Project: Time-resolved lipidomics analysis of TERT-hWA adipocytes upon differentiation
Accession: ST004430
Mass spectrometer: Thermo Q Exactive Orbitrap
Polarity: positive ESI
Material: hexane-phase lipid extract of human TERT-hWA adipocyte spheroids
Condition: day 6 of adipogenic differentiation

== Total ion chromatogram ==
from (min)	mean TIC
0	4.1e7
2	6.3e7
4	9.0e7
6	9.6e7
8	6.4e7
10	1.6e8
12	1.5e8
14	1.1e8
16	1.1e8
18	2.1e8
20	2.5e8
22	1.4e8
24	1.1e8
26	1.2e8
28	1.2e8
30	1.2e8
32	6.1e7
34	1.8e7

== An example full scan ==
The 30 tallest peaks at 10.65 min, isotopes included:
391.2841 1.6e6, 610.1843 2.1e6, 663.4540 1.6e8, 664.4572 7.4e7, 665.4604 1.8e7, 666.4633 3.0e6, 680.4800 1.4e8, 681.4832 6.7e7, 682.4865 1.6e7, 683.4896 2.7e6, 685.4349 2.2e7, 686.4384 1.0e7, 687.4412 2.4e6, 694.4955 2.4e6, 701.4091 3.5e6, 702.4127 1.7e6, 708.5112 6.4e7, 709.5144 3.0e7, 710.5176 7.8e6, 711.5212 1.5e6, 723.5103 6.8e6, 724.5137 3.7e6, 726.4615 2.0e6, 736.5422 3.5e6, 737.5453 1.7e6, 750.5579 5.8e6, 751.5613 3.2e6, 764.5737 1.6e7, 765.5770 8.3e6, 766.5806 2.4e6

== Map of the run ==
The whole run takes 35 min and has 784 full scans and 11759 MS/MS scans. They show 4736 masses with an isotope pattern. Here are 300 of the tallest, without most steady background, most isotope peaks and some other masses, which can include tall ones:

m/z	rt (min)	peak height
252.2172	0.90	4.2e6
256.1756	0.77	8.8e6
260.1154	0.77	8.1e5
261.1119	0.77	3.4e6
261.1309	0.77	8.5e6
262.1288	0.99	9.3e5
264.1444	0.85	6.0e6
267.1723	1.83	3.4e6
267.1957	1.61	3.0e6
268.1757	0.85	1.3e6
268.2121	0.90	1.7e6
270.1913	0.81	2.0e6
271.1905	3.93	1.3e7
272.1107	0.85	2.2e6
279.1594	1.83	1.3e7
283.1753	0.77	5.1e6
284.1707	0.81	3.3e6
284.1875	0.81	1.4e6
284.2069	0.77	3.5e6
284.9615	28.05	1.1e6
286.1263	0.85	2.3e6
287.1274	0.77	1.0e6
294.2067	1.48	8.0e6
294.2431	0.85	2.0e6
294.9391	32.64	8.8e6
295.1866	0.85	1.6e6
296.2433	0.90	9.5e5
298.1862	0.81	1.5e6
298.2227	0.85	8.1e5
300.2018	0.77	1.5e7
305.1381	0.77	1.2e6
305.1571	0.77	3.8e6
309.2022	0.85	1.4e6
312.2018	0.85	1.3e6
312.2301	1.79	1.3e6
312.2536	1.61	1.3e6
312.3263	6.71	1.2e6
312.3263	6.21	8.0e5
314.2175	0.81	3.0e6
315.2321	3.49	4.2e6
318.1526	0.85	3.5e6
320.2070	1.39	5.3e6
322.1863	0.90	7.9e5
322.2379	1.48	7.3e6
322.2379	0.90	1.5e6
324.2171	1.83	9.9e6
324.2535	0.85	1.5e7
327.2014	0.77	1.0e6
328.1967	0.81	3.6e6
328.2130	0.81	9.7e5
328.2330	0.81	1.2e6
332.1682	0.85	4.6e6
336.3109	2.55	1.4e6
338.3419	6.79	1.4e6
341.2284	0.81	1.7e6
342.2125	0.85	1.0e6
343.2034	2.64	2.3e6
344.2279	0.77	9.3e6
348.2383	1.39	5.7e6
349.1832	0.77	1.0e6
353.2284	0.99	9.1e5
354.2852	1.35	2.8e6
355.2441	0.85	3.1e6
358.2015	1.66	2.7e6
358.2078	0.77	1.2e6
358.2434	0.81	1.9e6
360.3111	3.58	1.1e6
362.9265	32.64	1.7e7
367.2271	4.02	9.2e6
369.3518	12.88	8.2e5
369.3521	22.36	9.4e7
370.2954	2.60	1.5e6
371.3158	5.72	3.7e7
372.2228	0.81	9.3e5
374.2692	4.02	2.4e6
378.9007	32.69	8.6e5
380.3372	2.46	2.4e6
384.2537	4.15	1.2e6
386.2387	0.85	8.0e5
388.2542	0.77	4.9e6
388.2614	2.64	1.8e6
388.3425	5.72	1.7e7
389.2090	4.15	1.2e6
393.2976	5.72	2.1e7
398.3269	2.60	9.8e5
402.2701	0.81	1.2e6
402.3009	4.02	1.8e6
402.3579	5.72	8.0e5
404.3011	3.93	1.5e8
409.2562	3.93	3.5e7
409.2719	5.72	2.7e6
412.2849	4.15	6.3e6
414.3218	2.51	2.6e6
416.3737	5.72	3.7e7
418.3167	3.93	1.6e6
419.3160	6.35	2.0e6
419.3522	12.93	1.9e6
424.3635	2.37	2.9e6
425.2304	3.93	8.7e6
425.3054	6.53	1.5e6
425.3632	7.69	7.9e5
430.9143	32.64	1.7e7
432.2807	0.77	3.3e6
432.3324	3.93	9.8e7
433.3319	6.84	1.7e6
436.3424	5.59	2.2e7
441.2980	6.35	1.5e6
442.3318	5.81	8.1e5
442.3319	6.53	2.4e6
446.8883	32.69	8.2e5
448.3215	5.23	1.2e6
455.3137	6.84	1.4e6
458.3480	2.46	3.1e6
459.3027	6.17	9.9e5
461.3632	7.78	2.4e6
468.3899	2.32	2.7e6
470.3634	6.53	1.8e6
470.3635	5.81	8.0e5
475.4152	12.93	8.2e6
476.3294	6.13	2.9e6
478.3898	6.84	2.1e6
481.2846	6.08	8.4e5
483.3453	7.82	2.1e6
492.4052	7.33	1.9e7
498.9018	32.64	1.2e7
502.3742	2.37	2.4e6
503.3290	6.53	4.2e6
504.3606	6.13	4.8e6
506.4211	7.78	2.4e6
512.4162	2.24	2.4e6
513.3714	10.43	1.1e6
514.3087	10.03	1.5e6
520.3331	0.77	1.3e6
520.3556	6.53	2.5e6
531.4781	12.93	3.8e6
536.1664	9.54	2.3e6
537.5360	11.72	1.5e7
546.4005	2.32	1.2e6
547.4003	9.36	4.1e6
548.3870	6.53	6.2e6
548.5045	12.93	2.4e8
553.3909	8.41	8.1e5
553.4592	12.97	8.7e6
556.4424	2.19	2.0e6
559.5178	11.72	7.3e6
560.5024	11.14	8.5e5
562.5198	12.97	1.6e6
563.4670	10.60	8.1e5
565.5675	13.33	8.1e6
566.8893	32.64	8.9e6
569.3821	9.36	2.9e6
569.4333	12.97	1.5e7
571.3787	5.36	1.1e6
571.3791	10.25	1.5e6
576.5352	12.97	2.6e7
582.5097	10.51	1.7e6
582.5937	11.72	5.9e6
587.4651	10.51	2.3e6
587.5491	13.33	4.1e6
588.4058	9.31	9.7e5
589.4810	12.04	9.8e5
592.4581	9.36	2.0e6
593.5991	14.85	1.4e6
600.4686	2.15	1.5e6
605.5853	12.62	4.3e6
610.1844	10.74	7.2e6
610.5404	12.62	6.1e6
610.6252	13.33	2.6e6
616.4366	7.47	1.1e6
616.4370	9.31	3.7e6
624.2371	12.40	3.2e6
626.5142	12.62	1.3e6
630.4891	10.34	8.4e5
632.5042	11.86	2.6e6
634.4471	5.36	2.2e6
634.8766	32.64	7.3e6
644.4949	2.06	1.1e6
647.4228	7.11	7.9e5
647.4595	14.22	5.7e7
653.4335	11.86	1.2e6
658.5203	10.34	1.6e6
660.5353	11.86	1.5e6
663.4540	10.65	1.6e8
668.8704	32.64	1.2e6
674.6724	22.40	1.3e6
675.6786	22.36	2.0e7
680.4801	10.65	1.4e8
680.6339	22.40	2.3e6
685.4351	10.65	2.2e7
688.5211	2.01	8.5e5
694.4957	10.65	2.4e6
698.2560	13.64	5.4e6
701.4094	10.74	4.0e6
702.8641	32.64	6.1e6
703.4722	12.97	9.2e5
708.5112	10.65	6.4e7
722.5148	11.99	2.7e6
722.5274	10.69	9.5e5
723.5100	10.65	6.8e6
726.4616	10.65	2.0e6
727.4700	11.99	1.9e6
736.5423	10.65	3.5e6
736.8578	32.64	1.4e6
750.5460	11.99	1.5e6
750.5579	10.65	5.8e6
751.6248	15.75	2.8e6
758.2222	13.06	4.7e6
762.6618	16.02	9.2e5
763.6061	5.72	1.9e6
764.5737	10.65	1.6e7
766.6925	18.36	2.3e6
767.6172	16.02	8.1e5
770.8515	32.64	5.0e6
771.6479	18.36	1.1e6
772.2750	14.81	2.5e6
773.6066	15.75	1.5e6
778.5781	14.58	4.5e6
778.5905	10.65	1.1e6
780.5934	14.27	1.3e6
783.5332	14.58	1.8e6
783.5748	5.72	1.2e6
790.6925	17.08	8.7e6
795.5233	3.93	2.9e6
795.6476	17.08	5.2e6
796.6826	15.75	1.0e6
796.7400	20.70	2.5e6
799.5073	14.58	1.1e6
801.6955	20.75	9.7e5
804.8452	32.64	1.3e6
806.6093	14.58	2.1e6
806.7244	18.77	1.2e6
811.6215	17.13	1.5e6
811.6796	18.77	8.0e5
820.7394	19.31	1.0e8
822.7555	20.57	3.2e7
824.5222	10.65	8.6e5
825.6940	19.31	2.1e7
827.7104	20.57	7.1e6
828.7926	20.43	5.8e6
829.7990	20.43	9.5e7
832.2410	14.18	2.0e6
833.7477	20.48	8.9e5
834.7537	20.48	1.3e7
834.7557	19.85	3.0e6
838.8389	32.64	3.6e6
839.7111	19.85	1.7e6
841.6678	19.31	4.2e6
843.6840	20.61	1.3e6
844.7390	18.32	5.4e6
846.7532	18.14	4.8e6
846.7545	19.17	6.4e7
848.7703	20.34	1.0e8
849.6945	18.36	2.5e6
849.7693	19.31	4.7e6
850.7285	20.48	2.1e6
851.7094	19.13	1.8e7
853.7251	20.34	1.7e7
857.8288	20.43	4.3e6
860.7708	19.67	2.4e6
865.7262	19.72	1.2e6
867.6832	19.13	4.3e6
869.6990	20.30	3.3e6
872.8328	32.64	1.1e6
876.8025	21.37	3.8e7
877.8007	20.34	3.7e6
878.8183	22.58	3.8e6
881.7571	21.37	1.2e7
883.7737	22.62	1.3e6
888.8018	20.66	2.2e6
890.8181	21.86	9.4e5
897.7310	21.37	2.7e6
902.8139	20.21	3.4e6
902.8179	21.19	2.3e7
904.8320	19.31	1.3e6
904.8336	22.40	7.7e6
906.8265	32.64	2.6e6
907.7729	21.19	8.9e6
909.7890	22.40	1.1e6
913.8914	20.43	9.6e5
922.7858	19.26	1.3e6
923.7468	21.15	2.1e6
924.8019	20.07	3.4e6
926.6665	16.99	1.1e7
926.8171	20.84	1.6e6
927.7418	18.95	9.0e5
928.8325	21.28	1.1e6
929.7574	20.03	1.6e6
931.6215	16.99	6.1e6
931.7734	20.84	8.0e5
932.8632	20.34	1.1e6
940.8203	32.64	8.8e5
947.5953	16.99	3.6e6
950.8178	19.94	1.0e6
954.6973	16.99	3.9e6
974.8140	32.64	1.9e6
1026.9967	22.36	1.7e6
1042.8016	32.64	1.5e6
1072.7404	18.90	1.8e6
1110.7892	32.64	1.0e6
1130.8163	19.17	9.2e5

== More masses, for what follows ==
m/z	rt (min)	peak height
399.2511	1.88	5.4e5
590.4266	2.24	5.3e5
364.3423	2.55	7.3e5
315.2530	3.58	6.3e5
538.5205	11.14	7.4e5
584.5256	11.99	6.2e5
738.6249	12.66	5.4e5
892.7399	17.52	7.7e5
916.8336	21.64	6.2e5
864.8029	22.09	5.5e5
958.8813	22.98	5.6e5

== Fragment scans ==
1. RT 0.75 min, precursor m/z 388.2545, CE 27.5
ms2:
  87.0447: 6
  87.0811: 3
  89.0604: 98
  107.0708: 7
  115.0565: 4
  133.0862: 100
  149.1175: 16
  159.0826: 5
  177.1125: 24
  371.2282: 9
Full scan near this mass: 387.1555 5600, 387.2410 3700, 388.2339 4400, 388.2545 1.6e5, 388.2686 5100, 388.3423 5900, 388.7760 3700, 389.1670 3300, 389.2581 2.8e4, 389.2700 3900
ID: Likely Octaethylene glycol, OCCOCCOCCOCCOCCOCCOCCOCCO (C16H34O9, [M+NH4]+). Class: Organooxygen compounds.
Chance of each structure for C16H34O9 [M+NH4]+:
  Octaethylene glycol, OCCOCCOCCOCCOCCOCCOCCOCCO 89%
  none of these 11%
Fragment ions:
  371.2282 C16H35O9+ (loss of NH3)
  177.1125 C8H17O4+ from *CCOCCOCCOCCO
  149.1175 C7H17O3+
  133.0862 C6H13O3+ from *CCOCCOCCO
  107.0708 C4H11O3+ from *OCCOCCO
  89.0604 C4H9O2+ from *CCOCCO
  87.0447 C4H7O2+

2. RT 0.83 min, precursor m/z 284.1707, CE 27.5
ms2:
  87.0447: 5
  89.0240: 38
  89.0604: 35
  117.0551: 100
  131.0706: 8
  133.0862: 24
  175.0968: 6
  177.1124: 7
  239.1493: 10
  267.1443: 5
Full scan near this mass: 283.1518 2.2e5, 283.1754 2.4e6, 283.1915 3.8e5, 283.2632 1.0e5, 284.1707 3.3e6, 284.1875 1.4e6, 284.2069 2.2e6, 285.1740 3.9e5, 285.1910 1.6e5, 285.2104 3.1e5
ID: Tentatively COC(=O)COCCOCCOCCOCCO (C11H22O7, [M+NH4]+). The spectrum may be mixed.
Chance of each structure for C11H22O7 [M+NH4]+:
  COC(=O)COCCOCCOCCOCCO 65%
  none of these 35%
Fragment ions:
  267.1443 C11H23O7+ (loss of NH3)
  239.1493 C10H23O6+ (loss of CH3NO)
  177.1124 C8H17O4+
  175.0968 C8H15O4+
  133.0862 C6H13O3+
  131.0706 C6H11O3+
  117.0551 C5H9O3+
  89.0604 C4H9O2+
  89.0240 C3H5O3+
  87.0447 C4H7O2+

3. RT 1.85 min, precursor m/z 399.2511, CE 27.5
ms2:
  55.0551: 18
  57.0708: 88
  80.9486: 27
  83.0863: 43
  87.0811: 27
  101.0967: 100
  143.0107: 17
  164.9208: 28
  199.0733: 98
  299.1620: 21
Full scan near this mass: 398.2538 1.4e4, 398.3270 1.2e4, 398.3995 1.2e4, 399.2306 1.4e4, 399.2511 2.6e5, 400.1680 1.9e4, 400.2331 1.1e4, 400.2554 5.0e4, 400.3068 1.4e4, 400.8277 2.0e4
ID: Likely Tri(butoxyethyl)phosphate, CCCCOCCOP(=O)(OCCOCCCC)OCCOCCCC (C18H39O7P, [M+H]+). Class: Organic phosphoric acids and derivatives.
Chance of each structure for C18H39O7P [M+H]+:
  Tri(butoxyethyl)phosphate, CCCCOCCOP(=O)(OCCOCCCC)OCCOCCCC 81%
  none of these 19%
Fragment ions:
  299.1620 C12H28O6P+ from *OP(=O)(OCCOCCCC)OCCOCCCC
  199.0733 C6H16O5P+
  143.0107 C2H8O5P+
  101.0967 C6H13O+ from *CCOCCCC
  87.0811 C5H11O+ from *COCCCC
  83.0863 C6H11+
  57.0708 C4H9+ from *CCCC
  55.0551 C4H7+

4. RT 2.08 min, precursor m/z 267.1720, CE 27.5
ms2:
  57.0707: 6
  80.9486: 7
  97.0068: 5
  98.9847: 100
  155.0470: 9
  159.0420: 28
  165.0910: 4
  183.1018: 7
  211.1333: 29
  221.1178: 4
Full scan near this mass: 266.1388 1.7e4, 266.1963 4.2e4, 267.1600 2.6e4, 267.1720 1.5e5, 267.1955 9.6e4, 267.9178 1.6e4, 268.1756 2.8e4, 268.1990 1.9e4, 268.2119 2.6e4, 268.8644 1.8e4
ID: Likely Tributyl phosphate, CCCCOP(=O)(OCCCC)OCCCC (C12H27O4P, [M+H]+). Class: Organic phosphoric acids and derivatives. A better scan would help confirm this. The spectrum may be mixed.
Chance of each structure for C12H27O4P [M+H]+:
  Tributyl phosphate, CCCCOP(=O)(OCCCC)OCCCC 86%
  none of these 14%
Fragment ions:
  155.0470 C4H12O4P+
  98.9847 H4O4P+
  57.0707 C4H9+ from *CCCC

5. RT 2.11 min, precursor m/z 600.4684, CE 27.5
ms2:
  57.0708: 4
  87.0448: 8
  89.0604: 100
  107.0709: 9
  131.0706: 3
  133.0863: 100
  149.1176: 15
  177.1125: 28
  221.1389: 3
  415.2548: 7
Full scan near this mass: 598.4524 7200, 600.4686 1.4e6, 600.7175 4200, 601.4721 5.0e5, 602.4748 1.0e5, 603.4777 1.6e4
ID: Likely Polidocanol, CCCCCCCCCCCCOCCOCCOCCOCCOCCOCCOCCOCCOCCO or a close isomer (C30H62O10, [M+NH4]+). Class: Organooxygen compounds.
Fragment ions:
  415.2548 C18H39O10+
  177.1125 C8H17O4+
  149.1176 C7H17O3+
  133.0863 C6H13O3+
  107.0709 C4H11O3+
  89.0604 C4H9O2+
  87.0448 C4H7O2+

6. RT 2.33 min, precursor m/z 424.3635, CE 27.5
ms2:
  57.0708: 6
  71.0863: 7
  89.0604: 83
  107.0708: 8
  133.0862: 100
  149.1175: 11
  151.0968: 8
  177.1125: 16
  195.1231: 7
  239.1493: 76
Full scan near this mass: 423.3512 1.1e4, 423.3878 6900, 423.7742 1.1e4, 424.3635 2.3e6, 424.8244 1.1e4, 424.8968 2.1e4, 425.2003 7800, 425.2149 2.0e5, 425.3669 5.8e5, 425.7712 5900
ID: Likely Laureth-5, CCCCCCCCCCCCOCCOCCOCCOCCOCCO or a close isomer (C22H46O6, [M+NH4]+). Class: Organooxygen compounds.
Chance of each structure for C22H46O6 [M+NH4]+:
  Laureth-5, CCCCCCCCCCCCOCCOCCOCCOCCOCCO 48%
  CCCCCCCCCCC(C)OCCOCCOCCOCCOCCO 17%
  CCCCCCCCCC(CC)OCCOCCOCCOCCOCCO 9%
  CCCCCCCC(CCCC)OCCOCCOCCOCCOCCO 4%
  none of these 22%
Fragment ions:
  239.1493 C10H23O6+
  195.1231 C8H19O5+
  151.0968 C6H15O4+
  149.1175 C7H17O3+
  107.0708 C4H11O3+
  71.0863 C5H11+
  57.0708 C4H9+

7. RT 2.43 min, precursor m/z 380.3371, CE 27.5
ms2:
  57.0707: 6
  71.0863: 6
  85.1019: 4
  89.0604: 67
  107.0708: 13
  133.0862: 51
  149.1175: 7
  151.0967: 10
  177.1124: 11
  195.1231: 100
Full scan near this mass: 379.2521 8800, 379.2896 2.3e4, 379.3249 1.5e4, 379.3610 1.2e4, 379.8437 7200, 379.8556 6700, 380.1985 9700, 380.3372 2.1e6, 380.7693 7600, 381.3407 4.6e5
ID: [M+NH4]+ of C20H42O5; a weak lead is 3,6,9,12-Tetraoxatetracosan-1-ol, CCCCCCCCCCCCOCCOCCOCCOCCO or something close to it. Class: Organooxygen compounds.
Fragment ions:
  195.1231 C8H19O5+
  151.0967 C6H15O4+
  149.1175 C7H17O3+
  107.0708 C4H11O3+
  71.0863 C5H11+
  57.0707 C4H9+

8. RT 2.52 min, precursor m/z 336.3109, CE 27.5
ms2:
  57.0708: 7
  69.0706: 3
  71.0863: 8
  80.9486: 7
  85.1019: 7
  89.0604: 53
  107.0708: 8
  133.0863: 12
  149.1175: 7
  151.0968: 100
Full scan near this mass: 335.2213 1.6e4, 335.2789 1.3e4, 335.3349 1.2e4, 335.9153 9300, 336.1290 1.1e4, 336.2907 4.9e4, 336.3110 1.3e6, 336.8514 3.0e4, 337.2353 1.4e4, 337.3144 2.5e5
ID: Likely Triethylene Glycol Monododecyl Ether, CCCCCCCCCCCCOCCOCCOCCO or a close isomer (C18H38O4, [M+NH4]+). Class: Organooxygen compounds.
Fragment ions:
  151.0968 C6H15O4+
  149.1175 C7H17O3+
  107.0708 C4H11O3+
  85.1019 C6H13+
  71.0863 C5H11+
  57.0708 C4H9+

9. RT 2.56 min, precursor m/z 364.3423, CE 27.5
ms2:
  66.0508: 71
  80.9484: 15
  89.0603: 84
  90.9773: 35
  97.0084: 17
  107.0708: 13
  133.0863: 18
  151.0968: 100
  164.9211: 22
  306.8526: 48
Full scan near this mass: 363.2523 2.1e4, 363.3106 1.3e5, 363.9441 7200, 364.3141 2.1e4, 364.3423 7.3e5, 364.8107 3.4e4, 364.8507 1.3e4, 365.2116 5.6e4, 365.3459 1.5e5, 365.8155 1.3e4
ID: [M+NH4]+ of C20H42O4; a weak lead is 2-[2-(2-tetradecoxyethoxy)ethoxy]ethanol, CCCCCCCCCCCCCCOCCOCCOCCO or something close to it.
Fragment ions:
  151.0968 C6H15O4+
  107.0708 C4H11O3+

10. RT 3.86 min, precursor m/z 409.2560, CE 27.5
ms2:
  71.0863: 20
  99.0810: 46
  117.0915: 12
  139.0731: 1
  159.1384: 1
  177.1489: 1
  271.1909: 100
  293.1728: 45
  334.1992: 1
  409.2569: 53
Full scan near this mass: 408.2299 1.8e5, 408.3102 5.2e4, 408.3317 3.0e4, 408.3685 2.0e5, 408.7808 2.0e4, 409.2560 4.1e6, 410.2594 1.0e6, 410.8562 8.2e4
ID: Likely Tricaproin (C6:0), CCCCCC(=O)OCC(COC(=O)CCCCC)OC(=O)CCCCC (C21H38O6, [M+Na]+). Class: Glycerolipids.
Chance of each structure for C21H38O6 [M+Na]+:
  Tricaproin (C6:0), CCCCCC(=O)OCC(COC(=O)CCCCC)OC(=O)CCCCC 71%
  2,3-bis(2-methylpentanoyloxy)propyl 2-methylpentanoate, CCCC(C)C(=O)OCC(COC(=O)C(C)CCC)OC(=O)C(C)CCC 4%
  2,3-bis(2-ethylbutanoyloxy)propyl 2-ethylbutanoate, CCC(CC)C(=O)OCC(COC(=O)C(CC)CC)OC(=O)C(CC)CC 4%
  none of these 21%
Fragment ions:
  409.2569 precursor
  293.1728 C15H26NaO4+
  271.1909 C15H27O4+
  117.0915 C6H13O2+ from *OC(=O)CCCCC
  99.0810 C6H11O+ from *C(=O)CCCCC
  71.0863 C5H11+ from *CCCCC

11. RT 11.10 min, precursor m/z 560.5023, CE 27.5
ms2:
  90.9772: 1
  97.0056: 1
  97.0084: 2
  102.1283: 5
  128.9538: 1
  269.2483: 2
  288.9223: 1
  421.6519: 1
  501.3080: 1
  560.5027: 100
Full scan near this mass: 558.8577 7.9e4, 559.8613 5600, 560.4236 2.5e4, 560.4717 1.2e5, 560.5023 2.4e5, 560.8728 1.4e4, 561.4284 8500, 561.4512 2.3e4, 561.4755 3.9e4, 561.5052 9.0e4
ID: Probably Cer 34:1;O2, C34H67NO3, as [M+Na]+. This ion alone may not settle the call.
Fragment ions:
  560.5027 precursor
  269.2483 C17H33O2+
  102.1283 C6H16N+

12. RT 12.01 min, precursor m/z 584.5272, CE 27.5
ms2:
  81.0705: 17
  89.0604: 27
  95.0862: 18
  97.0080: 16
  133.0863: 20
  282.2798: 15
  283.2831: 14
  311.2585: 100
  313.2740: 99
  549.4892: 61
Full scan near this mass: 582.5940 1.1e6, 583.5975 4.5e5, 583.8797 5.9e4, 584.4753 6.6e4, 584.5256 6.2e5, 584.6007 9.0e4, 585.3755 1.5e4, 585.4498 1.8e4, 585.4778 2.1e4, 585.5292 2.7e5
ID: DG 16:0_16:1, C35H66O5, [M+NH4]+; diacylglycerol by its class-specific fragments.
Fragment ions:
  549.4892 C35H65O4+ (loss of H2O + NH3)
  313.2740 C19H37O3+
  311.2585 C19H35O3+
  282.2798 C18H36NO+
  95.0862 C7H11+
  81.0705 C6H9+

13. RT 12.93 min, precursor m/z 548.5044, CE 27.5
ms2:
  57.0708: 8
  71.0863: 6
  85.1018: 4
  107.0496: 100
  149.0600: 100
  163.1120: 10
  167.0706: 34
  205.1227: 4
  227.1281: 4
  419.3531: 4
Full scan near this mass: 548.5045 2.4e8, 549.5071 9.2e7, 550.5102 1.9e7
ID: Likely Irganox 1076, CCCCCCCCCCCCCCCCCCOC(=O)CCc1cc(C(C)(C)C)c(O)c(C(C)(C)C)c1 or a close isomer (C35H62O3, [M+NH4]+). Class: Fatty Acyls.
Fragment ions:
  205.1227 C13H17O2+
  167.0706 C9H11O3+
  163.1120 C11H15O+
  149.0600 C9H9O2+
  107.0496 C7H7O+
  71.0863 C5H11+
  57.0708 C4H9+

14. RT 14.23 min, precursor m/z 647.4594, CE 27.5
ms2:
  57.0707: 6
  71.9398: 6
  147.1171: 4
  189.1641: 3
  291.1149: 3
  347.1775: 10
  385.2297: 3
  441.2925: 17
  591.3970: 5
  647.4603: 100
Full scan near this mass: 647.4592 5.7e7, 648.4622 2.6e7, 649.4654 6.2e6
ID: Tentatively Irgafos 168, CC(C)(C)c1ccc(OP(Oc2ccc(C(C)(C)C)cc2C(C)(C)C)Oc2ccc(C(C)(C)C)cc2C(C)(C)C)c(C(C)(C)C)c1 (C42H63O3P, [M+H]+). Class: Benzene and substituted derivatives.
Chance of each structure for C42H63O3P [M+H]+:
  Irgafos 168, CC(C)(C)c1ccc(OP(Oc2ccc(C(C)(C)C)cc2C(C)(C)C)Oc2ccc(C(C)(C)C)cc2C(C)(C)C)c(C(C)(C)C)c1 61%
  tris(3,5-ditert-butylphenyl) phosphite, CC(C)(C)c1cc(OP(Oc2cc(C(C)(C)C)cc(C(C)(C)C)c2)Oc2cc(C(C)(C)C)cc(C(C)(C)C)c2)cc(C(C)(C)C)c1 7%
  none of these 32%
Fragment ions:
  647.4603 precursor
  591.3970 C38H56O3P+ (loss of C4H8)
  347.1775 C20H28O3P+
  291.1149 C16H20O3P+
  189.1641 C14H21+
  147.1171 C11H15+
  57.0707 C4H9+

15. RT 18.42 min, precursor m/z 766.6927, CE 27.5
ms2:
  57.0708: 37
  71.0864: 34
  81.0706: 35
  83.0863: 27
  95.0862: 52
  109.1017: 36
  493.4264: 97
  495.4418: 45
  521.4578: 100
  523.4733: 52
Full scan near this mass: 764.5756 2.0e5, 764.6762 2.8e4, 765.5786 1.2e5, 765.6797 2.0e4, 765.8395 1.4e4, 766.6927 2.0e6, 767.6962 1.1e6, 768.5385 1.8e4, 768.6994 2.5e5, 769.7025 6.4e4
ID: Lipid: TG 44:1 (C47H88O6, [M+NH4]+).
Fragment ions:
  523.4733 C33H63O4+
  521.4578 C33H61O4+
  495.4418 C31H59O4+
  493.4264 C31H57O4+
  109.1017 C8H13+
  95.0862 C7H11+
  83.0863 C6H11+
  81.0706 C6H9+
  71.0864 C5H11+
  57.0708 C4H9+

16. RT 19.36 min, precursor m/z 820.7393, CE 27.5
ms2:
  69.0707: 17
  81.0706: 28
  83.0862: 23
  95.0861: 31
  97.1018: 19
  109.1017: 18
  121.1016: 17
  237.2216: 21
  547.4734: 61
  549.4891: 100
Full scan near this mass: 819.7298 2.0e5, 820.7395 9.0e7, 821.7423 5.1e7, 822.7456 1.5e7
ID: Lipid: TG 48:2 (C51H94O6, [M+NH4]+).
Fragment ions:
  549.4891 C35H65O4+
  547.4734 C35H63O4+
  237.2216 C16H29O+
  121.1016 C9H13+
  109.1017 C8H13+
  97.1018 C7H13+
  95.0861 C7H11+
  83.0862 C6H11+
  81.0706 C6H9+
  69.0707 C5H9+

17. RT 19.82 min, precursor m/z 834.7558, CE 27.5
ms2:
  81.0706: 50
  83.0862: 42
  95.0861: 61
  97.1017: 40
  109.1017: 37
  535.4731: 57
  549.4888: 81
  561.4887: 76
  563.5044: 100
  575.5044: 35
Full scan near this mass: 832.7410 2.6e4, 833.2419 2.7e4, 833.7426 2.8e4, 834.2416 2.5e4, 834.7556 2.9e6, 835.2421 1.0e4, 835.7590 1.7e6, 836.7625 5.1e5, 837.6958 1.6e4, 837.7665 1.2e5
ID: triacylglycerol; TG 49:2; C52H96O6; [M+NH4]+.
Fragment ions:
  575.5044 C37H67O4+
  563.5044 C36H67O4+
  561.4887 C36H65O4+
  549.4888 C35H65O4+
  535.4731 C34H63O4+
  109.1017 C8H13+
  97.1017 C7H13+
  95.0861 C7H11+
  83.0862 C6H11+
  81.0706 C6H9+

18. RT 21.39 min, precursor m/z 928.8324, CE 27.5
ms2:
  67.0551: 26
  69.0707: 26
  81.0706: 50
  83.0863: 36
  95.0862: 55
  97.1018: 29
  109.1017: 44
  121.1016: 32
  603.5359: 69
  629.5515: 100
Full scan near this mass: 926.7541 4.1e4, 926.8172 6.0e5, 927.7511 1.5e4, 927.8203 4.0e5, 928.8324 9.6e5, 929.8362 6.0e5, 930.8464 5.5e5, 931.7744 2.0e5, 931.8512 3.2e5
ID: Lipid: TG 56:4 (C59H106O6, [M+NH4]+). Sum composition; the individual chains are not resolved.
Fragment ions:
  629.5515 C41H73O4+
  603.5359 C39H71O4+
  121.1016 C9H13+
  109.1017 C8H13+
  97.1018 C7H13+
  95.0862 C7H11+
  83.0863 C6H11+
  81.0706 C6H9+
  69.0707 C5H9+
  67.0551 C5H7+

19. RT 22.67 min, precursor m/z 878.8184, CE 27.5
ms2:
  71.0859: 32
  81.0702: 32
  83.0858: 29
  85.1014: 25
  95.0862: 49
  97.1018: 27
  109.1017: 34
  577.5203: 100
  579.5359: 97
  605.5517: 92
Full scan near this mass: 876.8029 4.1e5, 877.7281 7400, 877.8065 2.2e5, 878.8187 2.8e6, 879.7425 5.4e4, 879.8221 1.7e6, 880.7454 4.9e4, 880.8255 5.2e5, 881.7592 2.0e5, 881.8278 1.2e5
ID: [M+NH4]+ of TG 52:1, C55H104O6 (rule-based lipid annotation).
Fragment ions:
  605.5517 C39H73O4+
  579.5359 C37H71O4+
  577.5203 C37H69O4+
  109.1017 C8H13+
  97.1018 C7H13+
  95.0862 C7H11+
  85.1014 C6H13+
  83.0858 C6H11+
  81.0702 C6H9+
  71.0859 C5H11+

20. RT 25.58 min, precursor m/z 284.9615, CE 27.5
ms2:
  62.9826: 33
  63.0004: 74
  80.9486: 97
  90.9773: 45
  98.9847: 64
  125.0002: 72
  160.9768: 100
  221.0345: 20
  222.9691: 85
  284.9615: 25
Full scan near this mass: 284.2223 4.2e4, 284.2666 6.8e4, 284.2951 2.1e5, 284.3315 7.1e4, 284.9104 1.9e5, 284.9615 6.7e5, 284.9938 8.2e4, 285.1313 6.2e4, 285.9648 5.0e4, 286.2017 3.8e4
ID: C6H12Cl3O4P, seen as [M+H]+; assigned to Tris(2-chloroethyl) phosphate, O=P(OCCCl)(OCCCl)OCCCl. Class: Organic phosphoric acids and derivatives.
Chance of each structure for C6H12Cl3O4P [M+H]+:
  Tris(2-chloroethyl) phosphate, O=P(OCCCl)(OCCCl)OCCCl 99%
  none of these 1%

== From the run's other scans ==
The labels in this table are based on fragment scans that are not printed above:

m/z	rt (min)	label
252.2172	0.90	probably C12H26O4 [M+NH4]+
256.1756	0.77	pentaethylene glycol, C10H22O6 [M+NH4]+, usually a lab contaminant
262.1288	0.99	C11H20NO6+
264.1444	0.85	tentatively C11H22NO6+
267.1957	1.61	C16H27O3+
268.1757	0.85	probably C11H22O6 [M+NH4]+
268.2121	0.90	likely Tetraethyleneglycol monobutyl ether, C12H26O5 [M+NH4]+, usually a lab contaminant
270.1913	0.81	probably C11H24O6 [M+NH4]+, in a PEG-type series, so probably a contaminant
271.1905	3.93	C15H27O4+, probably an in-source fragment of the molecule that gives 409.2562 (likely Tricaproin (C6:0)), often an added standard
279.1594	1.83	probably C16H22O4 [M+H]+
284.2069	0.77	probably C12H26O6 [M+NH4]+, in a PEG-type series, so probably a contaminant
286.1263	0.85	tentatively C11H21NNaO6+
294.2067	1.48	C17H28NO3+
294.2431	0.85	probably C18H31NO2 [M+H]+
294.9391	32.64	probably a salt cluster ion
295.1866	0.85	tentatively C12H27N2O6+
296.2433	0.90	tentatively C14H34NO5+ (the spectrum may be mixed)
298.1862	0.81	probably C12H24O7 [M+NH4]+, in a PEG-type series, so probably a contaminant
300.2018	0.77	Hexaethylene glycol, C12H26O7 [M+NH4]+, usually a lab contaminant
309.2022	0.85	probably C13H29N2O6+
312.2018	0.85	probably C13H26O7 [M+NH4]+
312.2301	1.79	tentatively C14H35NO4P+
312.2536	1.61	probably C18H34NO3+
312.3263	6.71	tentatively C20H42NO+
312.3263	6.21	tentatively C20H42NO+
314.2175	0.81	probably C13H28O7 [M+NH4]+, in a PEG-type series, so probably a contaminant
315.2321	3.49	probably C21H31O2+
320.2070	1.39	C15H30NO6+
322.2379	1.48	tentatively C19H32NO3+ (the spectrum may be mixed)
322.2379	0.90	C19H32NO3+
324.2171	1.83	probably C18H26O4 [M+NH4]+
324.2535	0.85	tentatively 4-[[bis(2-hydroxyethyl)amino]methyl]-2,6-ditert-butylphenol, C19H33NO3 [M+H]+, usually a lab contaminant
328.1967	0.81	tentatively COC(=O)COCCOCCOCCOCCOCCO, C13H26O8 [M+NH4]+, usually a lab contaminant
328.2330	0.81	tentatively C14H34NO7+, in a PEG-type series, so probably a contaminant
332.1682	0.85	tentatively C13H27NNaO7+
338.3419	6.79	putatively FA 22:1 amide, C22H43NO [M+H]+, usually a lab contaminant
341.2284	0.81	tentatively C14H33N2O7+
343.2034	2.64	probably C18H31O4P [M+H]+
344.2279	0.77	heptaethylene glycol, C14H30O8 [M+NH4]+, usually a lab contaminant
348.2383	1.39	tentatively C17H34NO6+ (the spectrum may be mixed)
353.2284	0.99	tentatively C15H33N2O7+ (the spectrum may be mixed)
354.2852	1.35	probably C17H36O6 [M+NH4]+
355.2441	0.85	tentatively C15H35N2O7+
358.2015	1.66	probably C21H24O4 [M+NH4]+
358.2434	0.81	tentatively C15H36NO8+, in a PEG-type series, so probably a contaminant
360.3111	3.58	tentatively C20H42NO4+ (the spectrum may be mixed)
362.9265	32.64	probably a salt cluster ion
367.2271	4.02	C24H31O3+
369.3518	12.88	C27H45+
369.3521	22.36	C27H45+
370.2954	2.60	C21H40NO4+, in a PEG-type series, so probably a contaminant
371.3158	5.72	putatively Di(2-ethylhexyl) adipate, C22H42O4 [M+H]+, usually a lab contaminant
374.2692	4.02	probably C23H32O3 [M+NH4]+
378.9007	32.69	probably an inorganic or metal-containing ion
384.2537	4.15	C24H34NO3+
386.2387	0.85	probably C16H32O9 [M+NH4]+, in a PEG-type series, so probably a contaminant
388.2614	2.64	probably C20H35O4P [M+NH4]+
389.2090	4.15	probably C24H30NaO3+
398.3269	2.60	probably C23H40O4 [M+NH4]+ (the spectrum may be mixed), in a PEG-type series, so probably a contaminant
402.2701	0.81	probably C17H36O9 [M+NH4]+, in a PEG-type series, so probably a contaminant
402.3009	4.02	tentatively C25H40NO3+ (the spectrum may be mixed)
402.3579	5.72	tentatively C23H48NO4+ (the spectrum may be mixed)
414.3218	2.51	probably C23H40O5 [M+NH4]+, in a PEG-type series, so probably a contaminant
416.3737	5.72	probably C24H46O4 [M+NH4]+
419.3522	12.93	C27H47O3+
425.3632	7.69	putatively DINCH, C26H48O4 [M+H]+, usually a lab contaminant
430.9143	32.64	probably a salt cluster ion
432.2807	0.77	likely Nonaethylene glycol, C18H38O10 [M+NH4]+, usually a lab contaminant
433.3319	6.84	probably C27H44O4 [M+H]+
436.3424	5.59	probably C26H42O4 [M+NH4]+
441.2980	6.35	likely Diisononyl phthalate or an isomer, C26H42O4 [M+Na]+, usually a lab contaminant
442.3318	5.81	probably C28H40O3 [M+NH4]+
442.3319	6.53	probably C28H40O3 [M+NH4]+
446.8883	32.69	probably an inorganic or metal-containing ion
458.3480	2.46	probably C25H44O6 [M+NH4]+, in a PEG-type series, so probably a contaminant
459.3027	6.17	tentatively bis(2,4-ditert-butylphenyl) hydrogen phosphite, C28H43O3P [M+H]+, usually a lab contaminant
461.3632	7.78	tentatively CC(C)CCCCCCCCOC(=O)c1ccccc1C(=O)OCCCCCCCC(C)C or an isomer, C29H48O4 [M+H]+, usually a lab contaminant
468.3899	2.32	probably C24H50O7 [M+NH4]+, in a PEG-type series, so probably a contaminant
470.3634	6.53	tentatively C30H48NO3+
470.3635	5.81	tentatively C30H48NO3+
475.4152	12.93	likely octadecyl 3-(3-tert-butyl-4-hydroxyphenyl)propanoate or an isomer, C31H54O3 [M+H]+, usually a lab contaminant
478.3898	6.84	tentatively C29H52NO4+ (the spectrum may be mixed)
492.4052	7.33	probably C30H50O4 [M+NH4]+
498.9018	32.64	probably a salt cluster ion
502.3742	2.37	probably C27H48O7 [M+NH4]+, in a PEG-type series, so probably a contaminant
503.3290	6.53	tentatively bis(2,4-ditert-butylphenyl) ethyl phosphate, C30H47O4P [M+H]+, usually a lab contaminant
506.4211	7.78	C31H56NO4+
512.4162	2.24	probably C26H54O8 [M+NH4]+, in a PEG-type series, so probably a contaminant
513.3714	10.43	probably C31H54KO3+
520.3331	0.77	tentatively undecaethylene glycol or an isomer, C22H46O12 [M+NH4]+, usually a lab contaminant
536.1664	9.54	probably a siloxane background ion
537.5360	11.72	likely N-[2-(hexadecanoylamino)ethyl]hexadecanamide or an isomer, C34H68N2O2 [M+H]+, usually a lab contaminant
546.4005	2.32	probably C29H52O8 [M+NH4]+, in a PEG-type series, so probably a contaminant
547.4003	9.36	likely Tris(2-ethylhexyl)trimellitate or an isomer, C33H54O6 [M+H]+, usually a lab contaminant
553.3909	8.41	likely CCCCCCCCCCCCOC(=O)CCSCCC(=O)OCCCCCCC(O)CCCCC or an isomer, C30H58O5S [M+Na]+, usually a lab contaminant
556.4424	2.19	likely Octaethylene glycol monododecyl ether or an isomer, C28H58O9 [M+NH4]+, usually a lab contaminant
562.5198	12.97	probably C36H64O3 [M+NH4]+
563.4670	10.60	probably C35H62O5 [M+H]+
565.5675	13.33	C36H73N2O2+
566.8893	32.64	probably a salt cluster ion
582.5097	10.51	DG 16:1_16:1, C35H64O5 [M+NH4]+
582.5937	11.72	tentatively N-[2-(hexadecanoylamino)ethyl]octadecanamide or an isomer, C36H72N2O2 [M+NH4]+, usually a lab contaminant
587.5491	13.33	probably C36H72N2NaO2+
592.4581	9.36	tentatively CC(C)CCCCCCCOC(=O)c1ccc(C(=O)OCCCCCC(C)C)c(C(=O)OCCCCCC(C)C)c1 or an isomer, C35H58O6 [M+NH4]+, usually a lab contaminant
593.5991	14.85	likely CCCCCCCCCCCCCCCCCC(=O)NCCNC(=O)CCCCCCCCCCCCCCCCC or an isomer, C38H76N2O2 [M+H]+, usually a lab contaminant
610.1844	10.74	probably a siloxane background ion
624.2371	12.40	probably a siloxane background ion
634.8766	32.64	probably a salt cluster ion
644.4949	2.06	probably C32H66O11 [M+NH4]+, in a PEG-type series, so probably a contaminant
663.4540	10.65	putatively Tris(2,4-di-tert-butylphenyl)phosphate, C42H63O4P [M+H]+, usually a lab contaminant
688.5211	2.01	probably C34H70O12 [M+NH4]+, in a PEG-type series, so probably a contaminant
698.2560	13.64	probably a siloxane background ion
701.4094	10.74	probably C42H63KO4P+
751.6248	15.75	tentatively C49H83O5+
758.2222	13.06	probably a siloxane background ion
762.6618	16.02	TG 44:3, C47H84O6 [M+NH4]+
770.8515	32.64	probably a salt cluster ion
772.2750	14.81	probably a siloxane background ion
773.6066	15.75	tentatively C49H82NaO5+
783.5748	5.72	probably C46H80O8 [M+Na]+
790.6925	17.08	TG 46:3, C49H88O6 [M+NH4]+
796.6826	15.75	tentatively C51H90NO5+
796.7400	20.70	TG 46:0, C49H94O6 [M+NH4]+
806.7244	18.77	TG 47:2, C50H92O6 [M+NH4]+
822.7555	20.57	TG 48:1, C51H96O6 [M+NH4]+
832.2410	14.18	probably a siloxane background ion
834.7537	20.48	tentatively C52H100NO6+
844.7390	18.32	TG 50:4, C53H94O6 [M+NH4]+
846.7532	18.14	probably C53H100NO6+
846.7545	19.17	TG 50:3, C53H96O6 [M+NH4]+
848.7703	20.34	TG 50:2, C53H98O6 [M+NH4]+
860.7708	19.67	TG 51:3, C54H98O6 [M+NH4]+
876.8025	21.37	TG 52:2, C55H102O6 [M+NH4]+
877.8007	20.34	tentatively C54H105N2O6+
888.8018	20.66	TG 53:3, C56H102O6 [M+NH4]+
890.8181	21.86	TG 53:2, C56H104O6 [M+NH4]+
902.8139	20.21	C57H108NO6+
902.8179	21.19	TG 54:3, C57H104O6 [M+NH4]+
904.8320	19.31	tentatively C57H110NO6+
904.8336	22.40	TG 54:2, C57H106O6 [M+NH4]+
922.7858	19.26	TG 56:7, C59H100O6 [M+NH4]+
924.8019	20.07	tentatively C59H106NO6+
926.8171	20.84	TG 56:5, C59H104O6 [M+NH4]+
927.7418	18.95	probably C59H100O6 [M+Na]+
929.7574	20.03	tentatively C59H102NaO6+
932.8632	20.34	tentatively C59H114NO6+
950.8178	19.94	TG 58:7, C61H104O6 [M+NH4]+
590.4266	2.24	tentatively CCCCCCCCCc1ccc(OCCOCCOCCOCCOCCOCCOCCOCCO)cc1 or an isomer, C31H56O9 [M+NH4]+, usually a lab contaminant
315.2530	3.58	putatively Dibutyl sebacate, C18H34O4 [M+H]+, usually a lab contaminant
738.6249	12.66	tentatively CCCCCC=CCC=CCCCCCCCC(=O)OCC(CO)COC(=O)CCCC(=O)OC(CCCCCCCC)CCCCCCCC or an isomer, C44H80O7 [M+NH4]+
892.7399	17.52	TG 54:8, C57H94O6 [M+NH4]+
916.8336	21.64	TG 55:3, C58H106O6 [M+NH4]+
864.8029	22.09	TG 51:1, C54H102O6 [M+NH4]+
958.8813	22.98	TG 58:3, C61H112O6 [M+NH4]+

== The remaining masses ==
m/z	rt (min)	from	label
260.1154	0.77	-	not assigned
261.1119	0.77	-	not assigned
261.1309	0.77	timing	probably [M+Na]+ of the molecule that gives 256.1756 (pentaethylene glycol), usually a lab contaminant
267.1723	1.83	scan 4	likely Tributyl phosphate, C12H27O4P [M+H]+ (the spectrum may be mixed), usually a lab contaminant
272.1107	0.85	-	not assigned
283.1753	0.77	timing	probably [M+H]+ of the molecule that gives 300.2018 (Hexaethylene glycol), usually a lab contaminant
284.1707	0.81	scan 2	tentatively COC(=O)COCCOCCOCCOCCO, C11H22O7 [M+NH4]+ (the spectrum may be mixed), usually a lab contaminant
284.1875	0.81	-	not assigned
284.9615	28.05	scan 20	Tris(2-chloroethyl) phosphate, C6H12Cl3O4P [M+H]+, usually a lab contaminant
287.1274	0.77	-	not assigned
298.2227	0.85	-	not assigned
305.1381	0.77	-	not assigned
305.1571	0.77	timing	probably [M+Na]+ of the molecule that gives 300.2018 (Hexaethylene glycol), usually a lab contaminant
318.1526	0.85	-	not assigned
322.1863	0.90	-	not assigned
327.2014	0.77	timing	probably [M+H]+ of the molecule that gives 344.2279 (heptaethylene glycol), usually a lab contaminant
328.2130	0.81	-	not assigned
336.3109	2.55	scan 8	likely Triethylene Glycol Monododecyl Ether or an isomer, C18H38O4 [M+NH4]+, usually a lab contaminant
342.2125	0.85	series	likely a PEG-type polymer or detergent, in a series 44.026 Da apart in neutral mass
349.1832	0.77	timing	probably [M+Na]+ of the molecule that gives 344.2279 (heptaethylene glycol), usually a lab contaminant
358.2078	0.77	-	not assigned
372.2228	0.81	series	likely a PEG-type polymer or detergent, in a series 44.026 Da apart in neutral mass
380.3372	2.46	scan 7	tentatively 3,6,9,12-Tetraoxatetracosan-1-ol or an isomer, C20H42O5 [M+NH4]+, usually a lab contaminant
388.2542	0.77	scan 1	likely Octaethylene glycol, C16H34O9 [M+NH4]+, usually a lab contaminant
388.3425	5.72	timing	probably [M+NH4]+ of the molecule that gives 371.3158 (putatively Di(2-ethylhexyl) adipate), usually a lab contaminant
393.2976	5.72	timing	probably [M+Na]+ of the molecule that gives 371.3158 (putatively Di(2-ethylhexyl) adipate), usually a lab contaminant
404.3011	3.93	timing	probably [M+NH4]+ of the molecule that gives 409.2562 (likely Tricaproin (C6:0)), often an added standard
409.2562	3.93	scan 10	likely Tricaproin (C6:0), C21H38O6 [M+Na]+, often an added standard
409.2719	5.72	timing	probably [M+K]+ of the molecule that gives 371.3158 (putatively Di(2-ethylhexyl) adipate), usually a lab contaminant
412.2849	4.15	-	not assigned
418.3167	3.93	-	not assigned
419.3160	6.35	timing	probably [M+H]+ of the molecule that gives 441.2980 (likely Diisononyl phthalate or an isomer), usually a lab contaminant
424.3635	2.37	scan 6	likely Laureth-5 or an isomer, C22H46O6 [M+NH4]+, usually a lab contaminant
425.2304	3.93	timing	probably [M+K]+ of the molecule that gives 409.2562 (likely Tricaproin (C6:0)), often an added standard
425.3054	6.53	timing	probably [M+H]+ of the molecule that gives 442.3319 (C28H40O3)
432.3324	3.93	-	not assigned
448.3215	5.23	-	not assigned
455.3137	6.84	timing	probably [M+Na]+ of the molecule that gives 433.3319 (C27H44O4)
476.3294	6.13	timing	probably [M+NH4]+ of the molecule that gives 459.3027 (C28H43O3P), usually a lab contaminant
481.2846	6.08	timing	probably [M+Na]+ of the molecule that gives 459.3027 (C28H43O3P), usually a lab contaminant
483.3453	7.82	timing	probably [M+Na]+ of the molecule that gives 461.3632 (C29H48O4), usually a lab contaminant
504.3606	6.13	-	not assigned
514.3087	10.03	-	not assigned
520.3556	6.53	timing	probably [M+NH4]+ of the molecule that gives 503.3290 (tentatively bis(2,4-ditert-butylphenyl) ethyl phosphate), usually a lab contaminant
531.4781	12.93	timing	probably [M+H]+ of the molecule that gives 548.5045 (likely Irganox 1076 or an isomer), usually a lab contaminant
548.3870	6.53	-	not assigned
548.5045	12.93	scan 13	likely Irganox 1076 or an isomer, C35H62O3 [M+NH4]+, usually a lab contaminant
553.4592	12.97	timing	probably [M+Na]+ of the molecule that gives 548.5045 (likely Irganox 1076 or an isomer), usually a lab contaminant
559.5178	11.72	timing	probably [M+Na]+ of the molecule that gives 537.5360 (likely N-[2-(hexadecanoylamino)ethyl]hexadecanamide or an isomer), usually a lab contaminant
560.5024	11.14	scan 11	likely Cer 34:1;O2, C34H67NO3 [M+Na]+
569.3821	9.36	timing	probably [M+Na]+ of the molecule that gives 547.4003 (likely Tris(2-ethylhexyl)trimellitate or an isomer), usually a lab contaminant
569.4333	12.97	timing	probably [M+K]+ of the molecule that gives 548.5045 (likely Irganox 1076 or an isomer), usually a lab contaminant
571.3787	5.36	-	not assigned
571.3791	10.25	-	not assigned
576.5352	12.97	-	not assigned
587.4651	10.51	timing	probably [M+Na]+ of the molecule that gives 582.5097 (DG 16:1_16:1)
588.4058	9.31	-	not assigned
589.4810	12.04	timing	probably [M+Na]+ of the molecule that gives 584.5256 (DG 16:0_16:1)
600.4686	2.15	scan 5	likely Polidocanol or an isomer, C30H62O10 [M+NH4]+, usually a lab contaminant
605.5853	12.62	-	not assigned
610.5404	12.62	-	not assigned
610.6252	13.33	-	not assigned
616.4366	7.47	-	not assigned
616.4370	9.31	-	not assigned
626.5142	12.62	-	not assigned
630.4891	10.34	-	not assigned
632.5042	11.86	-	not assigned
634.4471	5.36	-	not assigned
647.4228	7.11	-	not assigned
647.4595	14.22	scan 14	tentatively Irgafos 168, C42H63O3P [M+H]+, usually a lab contaminant
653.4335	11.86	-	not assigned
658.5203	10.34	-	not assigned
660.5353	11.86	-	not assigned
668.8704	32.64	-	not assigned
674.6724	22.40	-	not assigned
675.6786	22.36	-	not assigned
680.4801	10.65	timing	probably [M+NH4]+ of the molecule that gives 663.4540 (putatively Tris(2,4-di-tert-butylphenyl)phosphate), usually a lab contaminant
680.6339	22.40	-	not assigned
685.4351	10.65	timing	probably [M+Na]+ of the molecule that gives 663.4540 (putatively Tris(2,4-di-tert-butylphenyl)phosphate), usually a lab contaminant
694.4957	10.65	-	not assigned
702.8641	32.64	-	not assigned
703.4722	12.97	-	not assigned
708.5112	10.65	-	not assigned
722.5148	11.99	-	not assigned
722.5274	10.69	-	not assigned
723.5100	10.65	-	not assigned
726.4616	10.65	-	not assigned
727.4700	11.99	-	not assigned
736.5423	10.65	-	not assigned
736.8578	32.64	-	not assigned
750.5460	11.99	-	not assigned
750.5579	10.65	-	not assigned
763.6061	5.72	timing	probably [2M+Na]+ of the molecule that gives 371.3158 (putatively Di(2-ethylhexyl) adipate), usually a lab contaminant
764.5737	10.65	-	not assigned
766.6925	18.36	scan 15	TG 44:1, C47H88O6 [M+NH4]+
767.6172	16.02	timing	probably [M+Na]+ of the molecule that gives 762.6618 (TG 44:3)
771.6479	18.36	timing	probably [M+Na]+ of the molecule that gives 766.6925 (TG 44:1)
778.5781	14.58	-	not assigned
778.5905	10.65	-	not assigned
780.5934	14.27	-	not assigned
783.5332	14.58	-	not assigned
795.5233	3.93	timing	probably [2M+Na]+ of the molecule that gives 409.2562 (likely Tricaproin (C6:0)), often an added standard
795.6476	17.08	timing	probably [M+Na]+ of the molecule that gives 790.6925 (TG 46:3)
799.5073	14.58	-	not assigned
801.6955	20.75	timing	probably [M+Na]+ of the molecule that gives 796.7400 (TG 46:0)
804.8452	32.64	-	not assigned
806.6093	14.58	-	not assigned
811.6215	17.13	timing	probably [M+K]+ of the molecule that gives 790.6925 (TG 46:3)
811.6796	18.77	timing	probably [M+Na]+ of the molecule that gives 806.7244 (TG 47:2)
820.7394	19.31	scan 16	TG 48:2, C51H94O6 [M+NH4]+
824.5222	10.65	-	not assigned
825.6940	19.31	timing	probably [M+Na]+ of the molecule that gives 820.7394 (TG 48:2)
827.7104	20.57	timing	probably [M+Na]+ of the molecule that gives 822.7555 (TG 48:1)
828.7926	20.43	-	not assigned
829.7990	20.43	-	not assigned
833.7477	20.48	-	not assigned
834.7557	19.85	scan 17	TG 49:2, C52H96O6 [M+NH4]+
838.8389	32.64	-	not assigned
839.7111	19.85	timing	probably [M+Na]+ of the molecule that gives 834.7557 (TG 49:2)
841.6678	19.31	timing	probably [M+K]+ of the molecule that gives 820.7394 (TG 48:2)
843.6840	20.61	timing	probably [M+K]+ of the molecule that gives 822.7555 (TG 48:1)
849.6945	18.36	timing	probably [M+Na]+ of the molecule that gives 844.7390 (TG 50:4)
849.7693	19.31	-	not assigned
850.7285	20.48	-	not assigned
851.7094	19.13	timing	probably [M+Na]+ of the molecule that gives 846.7545 (TG 50:3)
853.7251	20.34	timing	probably [M+Na]+ of the molecule that gives 848.7703 (TG 50:2)
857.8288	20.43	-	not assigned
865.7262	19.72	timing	probably [M+Na]+ of the molecule that gives 860.7708 (TG 51:3)
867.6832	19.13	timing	probably [M+K]+ of the molecule that gives 846.7545 (TG 50:3)
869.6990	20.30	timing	probably [M+K]+ of the molecule that gives 848.7703 (TG 50:2)
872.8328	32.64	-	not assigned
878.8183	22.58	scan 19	TG 52:1, C55H104O6 [M+NH4]+
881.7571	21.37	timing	probably [M+Na]+ of the molecule that gives 876.8025 (TG 52:2)
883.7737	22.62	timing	probably [M+Na]+ of the molecule that gives 878.8183 (TG 52:1)
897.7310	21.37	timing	probably [M+K]+ of the molecule that gives 876.8025 (TG 52:2)
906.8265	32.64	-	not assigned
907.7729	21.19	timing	probably [M+Na]+ of the molecule that gives 902.8179 (TG 54:3)
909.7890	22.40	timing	probably [M+Na]+ of the molecule that gives 904.8336 (TG 54:2)
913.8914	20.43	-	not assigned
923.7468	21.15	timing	probably [M+K]+ of the molecule that gives 902.8179 (TG 54:3)
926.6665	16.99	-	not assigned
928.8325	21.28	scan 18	TG 56:4, C59H106O6 [M+NH4]+
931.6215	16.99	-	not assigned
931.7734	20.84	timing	probably [M+Na]+ of the molecule that gives 926.8171 (TG 56:5)
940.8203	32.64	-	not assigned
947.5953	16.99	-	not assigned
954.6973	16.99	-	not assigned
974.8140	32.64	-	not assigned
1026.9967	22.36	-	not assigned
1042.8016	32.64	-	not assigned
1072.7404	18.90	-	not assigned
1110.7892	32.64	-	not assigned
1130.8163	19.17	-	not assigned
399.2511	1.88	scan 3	likely Tri(butoxyethyl)phosphate, C18H39O7P [M+H]+, usually a lab contaminant
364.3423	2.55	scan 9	tentatively 2-[2-(2-tetradecoxyethoxy)ethoxy]ethanol or an isomer, C20H42O4 [M+NH4]+, usually a lab contaminant
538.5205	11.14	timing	probably [M+H]+ of the molecule that gives 560.5024 (likely Cer 34:1;O2)
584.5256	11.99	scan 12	DG 16:0_16:1, C35H66O5 [M+NH4]+

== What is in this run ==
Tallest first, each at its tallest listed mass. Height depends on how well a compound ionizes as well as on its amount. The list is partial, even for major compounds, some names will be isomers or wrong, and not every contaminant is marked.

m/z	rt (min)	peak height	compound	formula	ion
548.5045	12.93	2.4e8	likely Irganox 1076 or an isomer, usually a lab contaminant	C35H62O3	[M+NH4]+
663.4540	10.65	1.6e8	putatively Tris(2,4-di-tert-butylphenyl)phosphate, usually a lab contaminant	C42H63O4P	[M+H]+
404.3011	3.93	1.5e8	likely Tricaproin (C6:0), often an added standard	C21H38O6	probably [M+NH4]+
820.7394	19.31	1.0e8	TG 48:2	C51H94O6	[M+NH4]+
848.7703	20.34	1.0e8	TG 50:2	C53H98O6	[M+NH4]+
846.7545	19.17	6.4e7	TG 50:3	C53H96O6	[M+NH4]+
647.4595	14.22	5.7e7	tentatively Irgafos 168, usually a lab contaminant	C42H63O3P	[M+H]+
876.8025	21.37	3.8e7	TG 52:2	C55H102O6	[M+NH4]+
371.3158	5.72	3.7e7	putatively Di(2-ethylhexyl) adipate, usually a lab contaminant	C22H42O4	[M+H]+
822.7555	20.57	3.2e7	TG 48:1	C51H96O6	[M+NH4]+
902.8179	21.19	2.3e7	TG 54:3	C57H104O6	[M+NH4]+
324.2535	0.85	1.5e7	tentatively 4-[[bis(2-hydroxyethyl)amino]methyl]-2,6-ditert-butylphenol, usually a lab contaminant	C19H33NO3	[M+H]+
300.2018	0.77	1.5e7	Hexaethylene glycol, usually a lab contaminant	C12H26O7	[M+NH4]+
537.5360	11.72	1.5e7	likely N-[2-(hexadecanoylamino)ethyl]hexadecanamide or an isomer, usually a lab contaminant	C34H68N2O2	[M+H]+
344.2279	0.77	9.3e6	heptaethylene glycol, usually a lab contaminant	C14H30O8	[M+NH4]+
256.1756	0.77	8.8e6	pentaethylene glycol, usually a lab contaminant	C10H22O6	[M+NH4]+
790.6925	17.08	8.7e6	TG 46:3	C49H88O6	[M+NH4]+
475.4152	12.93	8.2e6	likely octadecyl 3-(3-tert-butyl-4-hydroxyphenyl)propanoate or an isomer, usually a lab contaminant	C31H54O3	[M+H]+
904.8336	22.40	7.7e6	TG 54:2	C57H106O6	[M+NH4]+
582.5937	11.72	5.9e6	tentatively N-[2-(hexadecanoylamino)ethyl]octadecanamide or an isomer, usually a lab contaminant	C36H72N2O2	[M+NH4]+
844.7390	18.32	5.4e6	TG 50:4	C53H94O6	[M+NH4]+
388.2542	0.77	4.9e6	likely Octaethylene glycol, usually a lab contaminant	C16H34O9	[M+NH4]+
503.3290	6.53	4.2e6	tentatively bis(2,4-ditert-butylphenyl) ethyl phosphate, usually a lab contaminant	C30H47O4P	[M+H]+
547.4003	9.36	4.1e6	likely Tris(2-ethylhexyl)trimellitate or an isomer, usually a lab contaminant	C33H54O6	[M+H]+
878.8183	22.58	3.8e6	TG 52:1	C55H104O6	[M+NH4]+
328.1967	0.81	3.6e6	tentatively COC(=O)COCCOCCOCCOCCOCCO, usually a lab contaminant	C13H26O8	[M+NH4]+
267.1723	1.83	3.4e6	likely Tributyl phosphate (the spectrum may be mixed), usually a lab contaminant	C12H27O4P	[M+H]+
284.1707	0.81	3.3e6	tentatively COC(=O)COCCOCCOCCOCCO (the spectrum may be mixed), usually a lab contaminant	C11H22O7	[M+NH4]+
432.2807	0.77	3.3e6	likely Nonaethylene glycol, usually a lab contaminant	C18H38O10	[M+NH4]+
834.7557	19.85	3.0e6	TG 49:2	C52H96O6	[M+NH4]+
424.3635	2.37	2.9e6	likely Laureth-5 or an isomer, usually a lab contaminant	C22H46O6	[M+NH4]+
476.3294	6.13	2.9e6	tentatively bis(2,4-ditert-butylphenyl) hydrogen phosphite, usually a lab contaminant	C28H43O3P	probably [M+NH4]+
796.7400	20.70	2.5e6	TG 46:0	C49H94O6	[M+NH4]+
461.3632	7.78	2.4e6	tentatively CC(C)CCCCCCCCOC(=O)c1ccccc1C(=O)OCCCCCCCC(C)C or an isomer, usually a lab contaminant	C29H48O4	[M+H]+
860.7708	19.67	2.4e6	TG 51:3	C54H98O6	[M+NH4]+
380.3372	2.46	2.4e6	tentatively 3,6,9,12-Tetraoxatetracosan-1-ol or an isomer, usually a lab contaminant	C20H42O5	[M+NH4]+
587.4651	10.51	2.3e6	DG 16:1_16:1	C35H64O5	probably [M+Na]+
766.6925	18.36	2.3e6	TG 44:1	C47H88O6	[M+NH4]+
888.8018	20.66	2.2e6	TG 53:3	C56H102O6	[M+NH4]+
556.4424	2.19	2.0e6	likely Octaethylene glycol monododecyl ether or an isomer, usually a lab contaminant	C28H58O9	[M+NH4]+
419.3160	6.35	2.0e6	likely Diisononyl phthalate or an isomer, usually a lab contaminant	C26H42O4	probably [M+H]+
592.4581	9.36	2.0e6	tentatively CC(C)CCCCCCCOC(=O)c1ccc(C(=O)OCCCCCC(C)C)c(C(=O)OCCCCCC(C)C)c1 or an isomer, usually a lab contaminant	C35H58O6	[M+NH4]+
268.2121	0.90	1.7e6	likely Tetraethyleneglycol monobutyl ether, usually a lab contaminant	C12H26O5	[M+NH4]+
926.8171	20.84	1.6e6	TG 56:5	C59H104O6	[M+NH4]+
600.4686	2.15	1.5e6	likely Polidocanol or an isomer, usually a lab contaminant	C30H62O10	[M+NH4]+
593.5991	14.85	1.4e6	likely CCCCCCCCCCCCCCCCCC(=O)NCCNC(=O)CCCCCCCCCCCCCCCCC or an isomer, usually a lab contaminant	C38H76N2O2	[M+H]+
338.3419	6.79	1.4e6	putatively FA 22:1 amide, usually a lab contaminant	C22H43NO	[M+H]+
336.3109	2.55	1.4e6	likely Triethylene Glycol Monododecyl Ether or an isomer, usually a lab contaminant	C18H38O4	[M+NH4]+
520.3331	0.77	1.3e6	tentatively undecaethylene glycol or an isomer, usually a lab contaminant	C22H46O12	[M+NH4]+
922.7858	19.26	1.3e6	TG 56:7	C59H100O6	[M+NH4]+
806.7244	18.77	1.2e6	TG 47:2	C50H92O6	[M+NH4]+
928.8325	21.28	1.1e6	TG 56:4	C59H106O6	[M+NH4]+
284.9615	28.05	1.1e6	Tris(2-chloroethyl) phosphate, usually a lab contaminant	C6H12Cl3O4P	[M+H]+
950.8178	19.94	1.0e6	TG 58:7	C61H104O6	[M+NH4]+
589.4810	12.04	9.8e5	DG 16:0_16:1	C35H66O5	probably [M+Na]+
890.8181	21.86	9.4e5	TG 53:2	C56H104O6	[M+NH4]+
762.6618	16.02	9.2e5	TG 44:3	C47H84O6	[M+NH4]+
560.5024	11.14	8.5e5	likely Cer 34:1;O2	C34H67NO3	[M+Na]+
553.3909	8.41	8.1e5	likely CCCCCCCCCCCCOC(=O)CCSCCC(=O)OCCCCCCC(O)CCCCC or an isomer, usually a lab contaminant	C30H58O5S	[M+Na]+
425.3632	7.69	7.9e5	putatively DINCH, usually a lab contaminant	C26H48O4	[M+H]+
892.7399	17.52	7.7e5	TG 54:8	C57H94O6	[M+NH4]+
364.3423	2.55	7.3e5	tentatively 2-[2-(2-tetradecoxyethoxy)ethoxy]ethanol or an isomer, usually a lab contaminant	C20H42O4	[M+NH4]+
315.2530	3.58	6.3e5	putatively Dibutyl sebacate, usually a lab contaminant	C18H34O4	[M+H]+
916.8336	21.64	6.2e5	TG 55:3	C58H106O6	[M+NH4]+
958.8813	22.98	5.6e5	TG 58:3	C61H112O6	[M+NH4]+
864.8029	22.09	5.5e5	TG 51:1	C54H102O6	[M+NH4]+
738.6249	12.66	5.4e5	tentatively CCCCCC=CCC=CCCCCCCCC(=O)OCC(CO)COC(=O)CCCC(=O)OC(CCCCCCCC)CCCCCCCC or an isomer	C44H80O7	[M+NH4]+
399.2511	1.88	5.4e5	likely Tri(butoxyethyl)phosphate, usually a lab contaminant	C18H39O7P	[M+H]+
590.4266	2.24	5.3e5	tentatively CCCCCCCCCc1ccc(OCCOCCOCCOCCOCCOCCOCCOCCO)cc1 or an isomer, usually a lab contaminant	C31H56O9	[M+NH4]+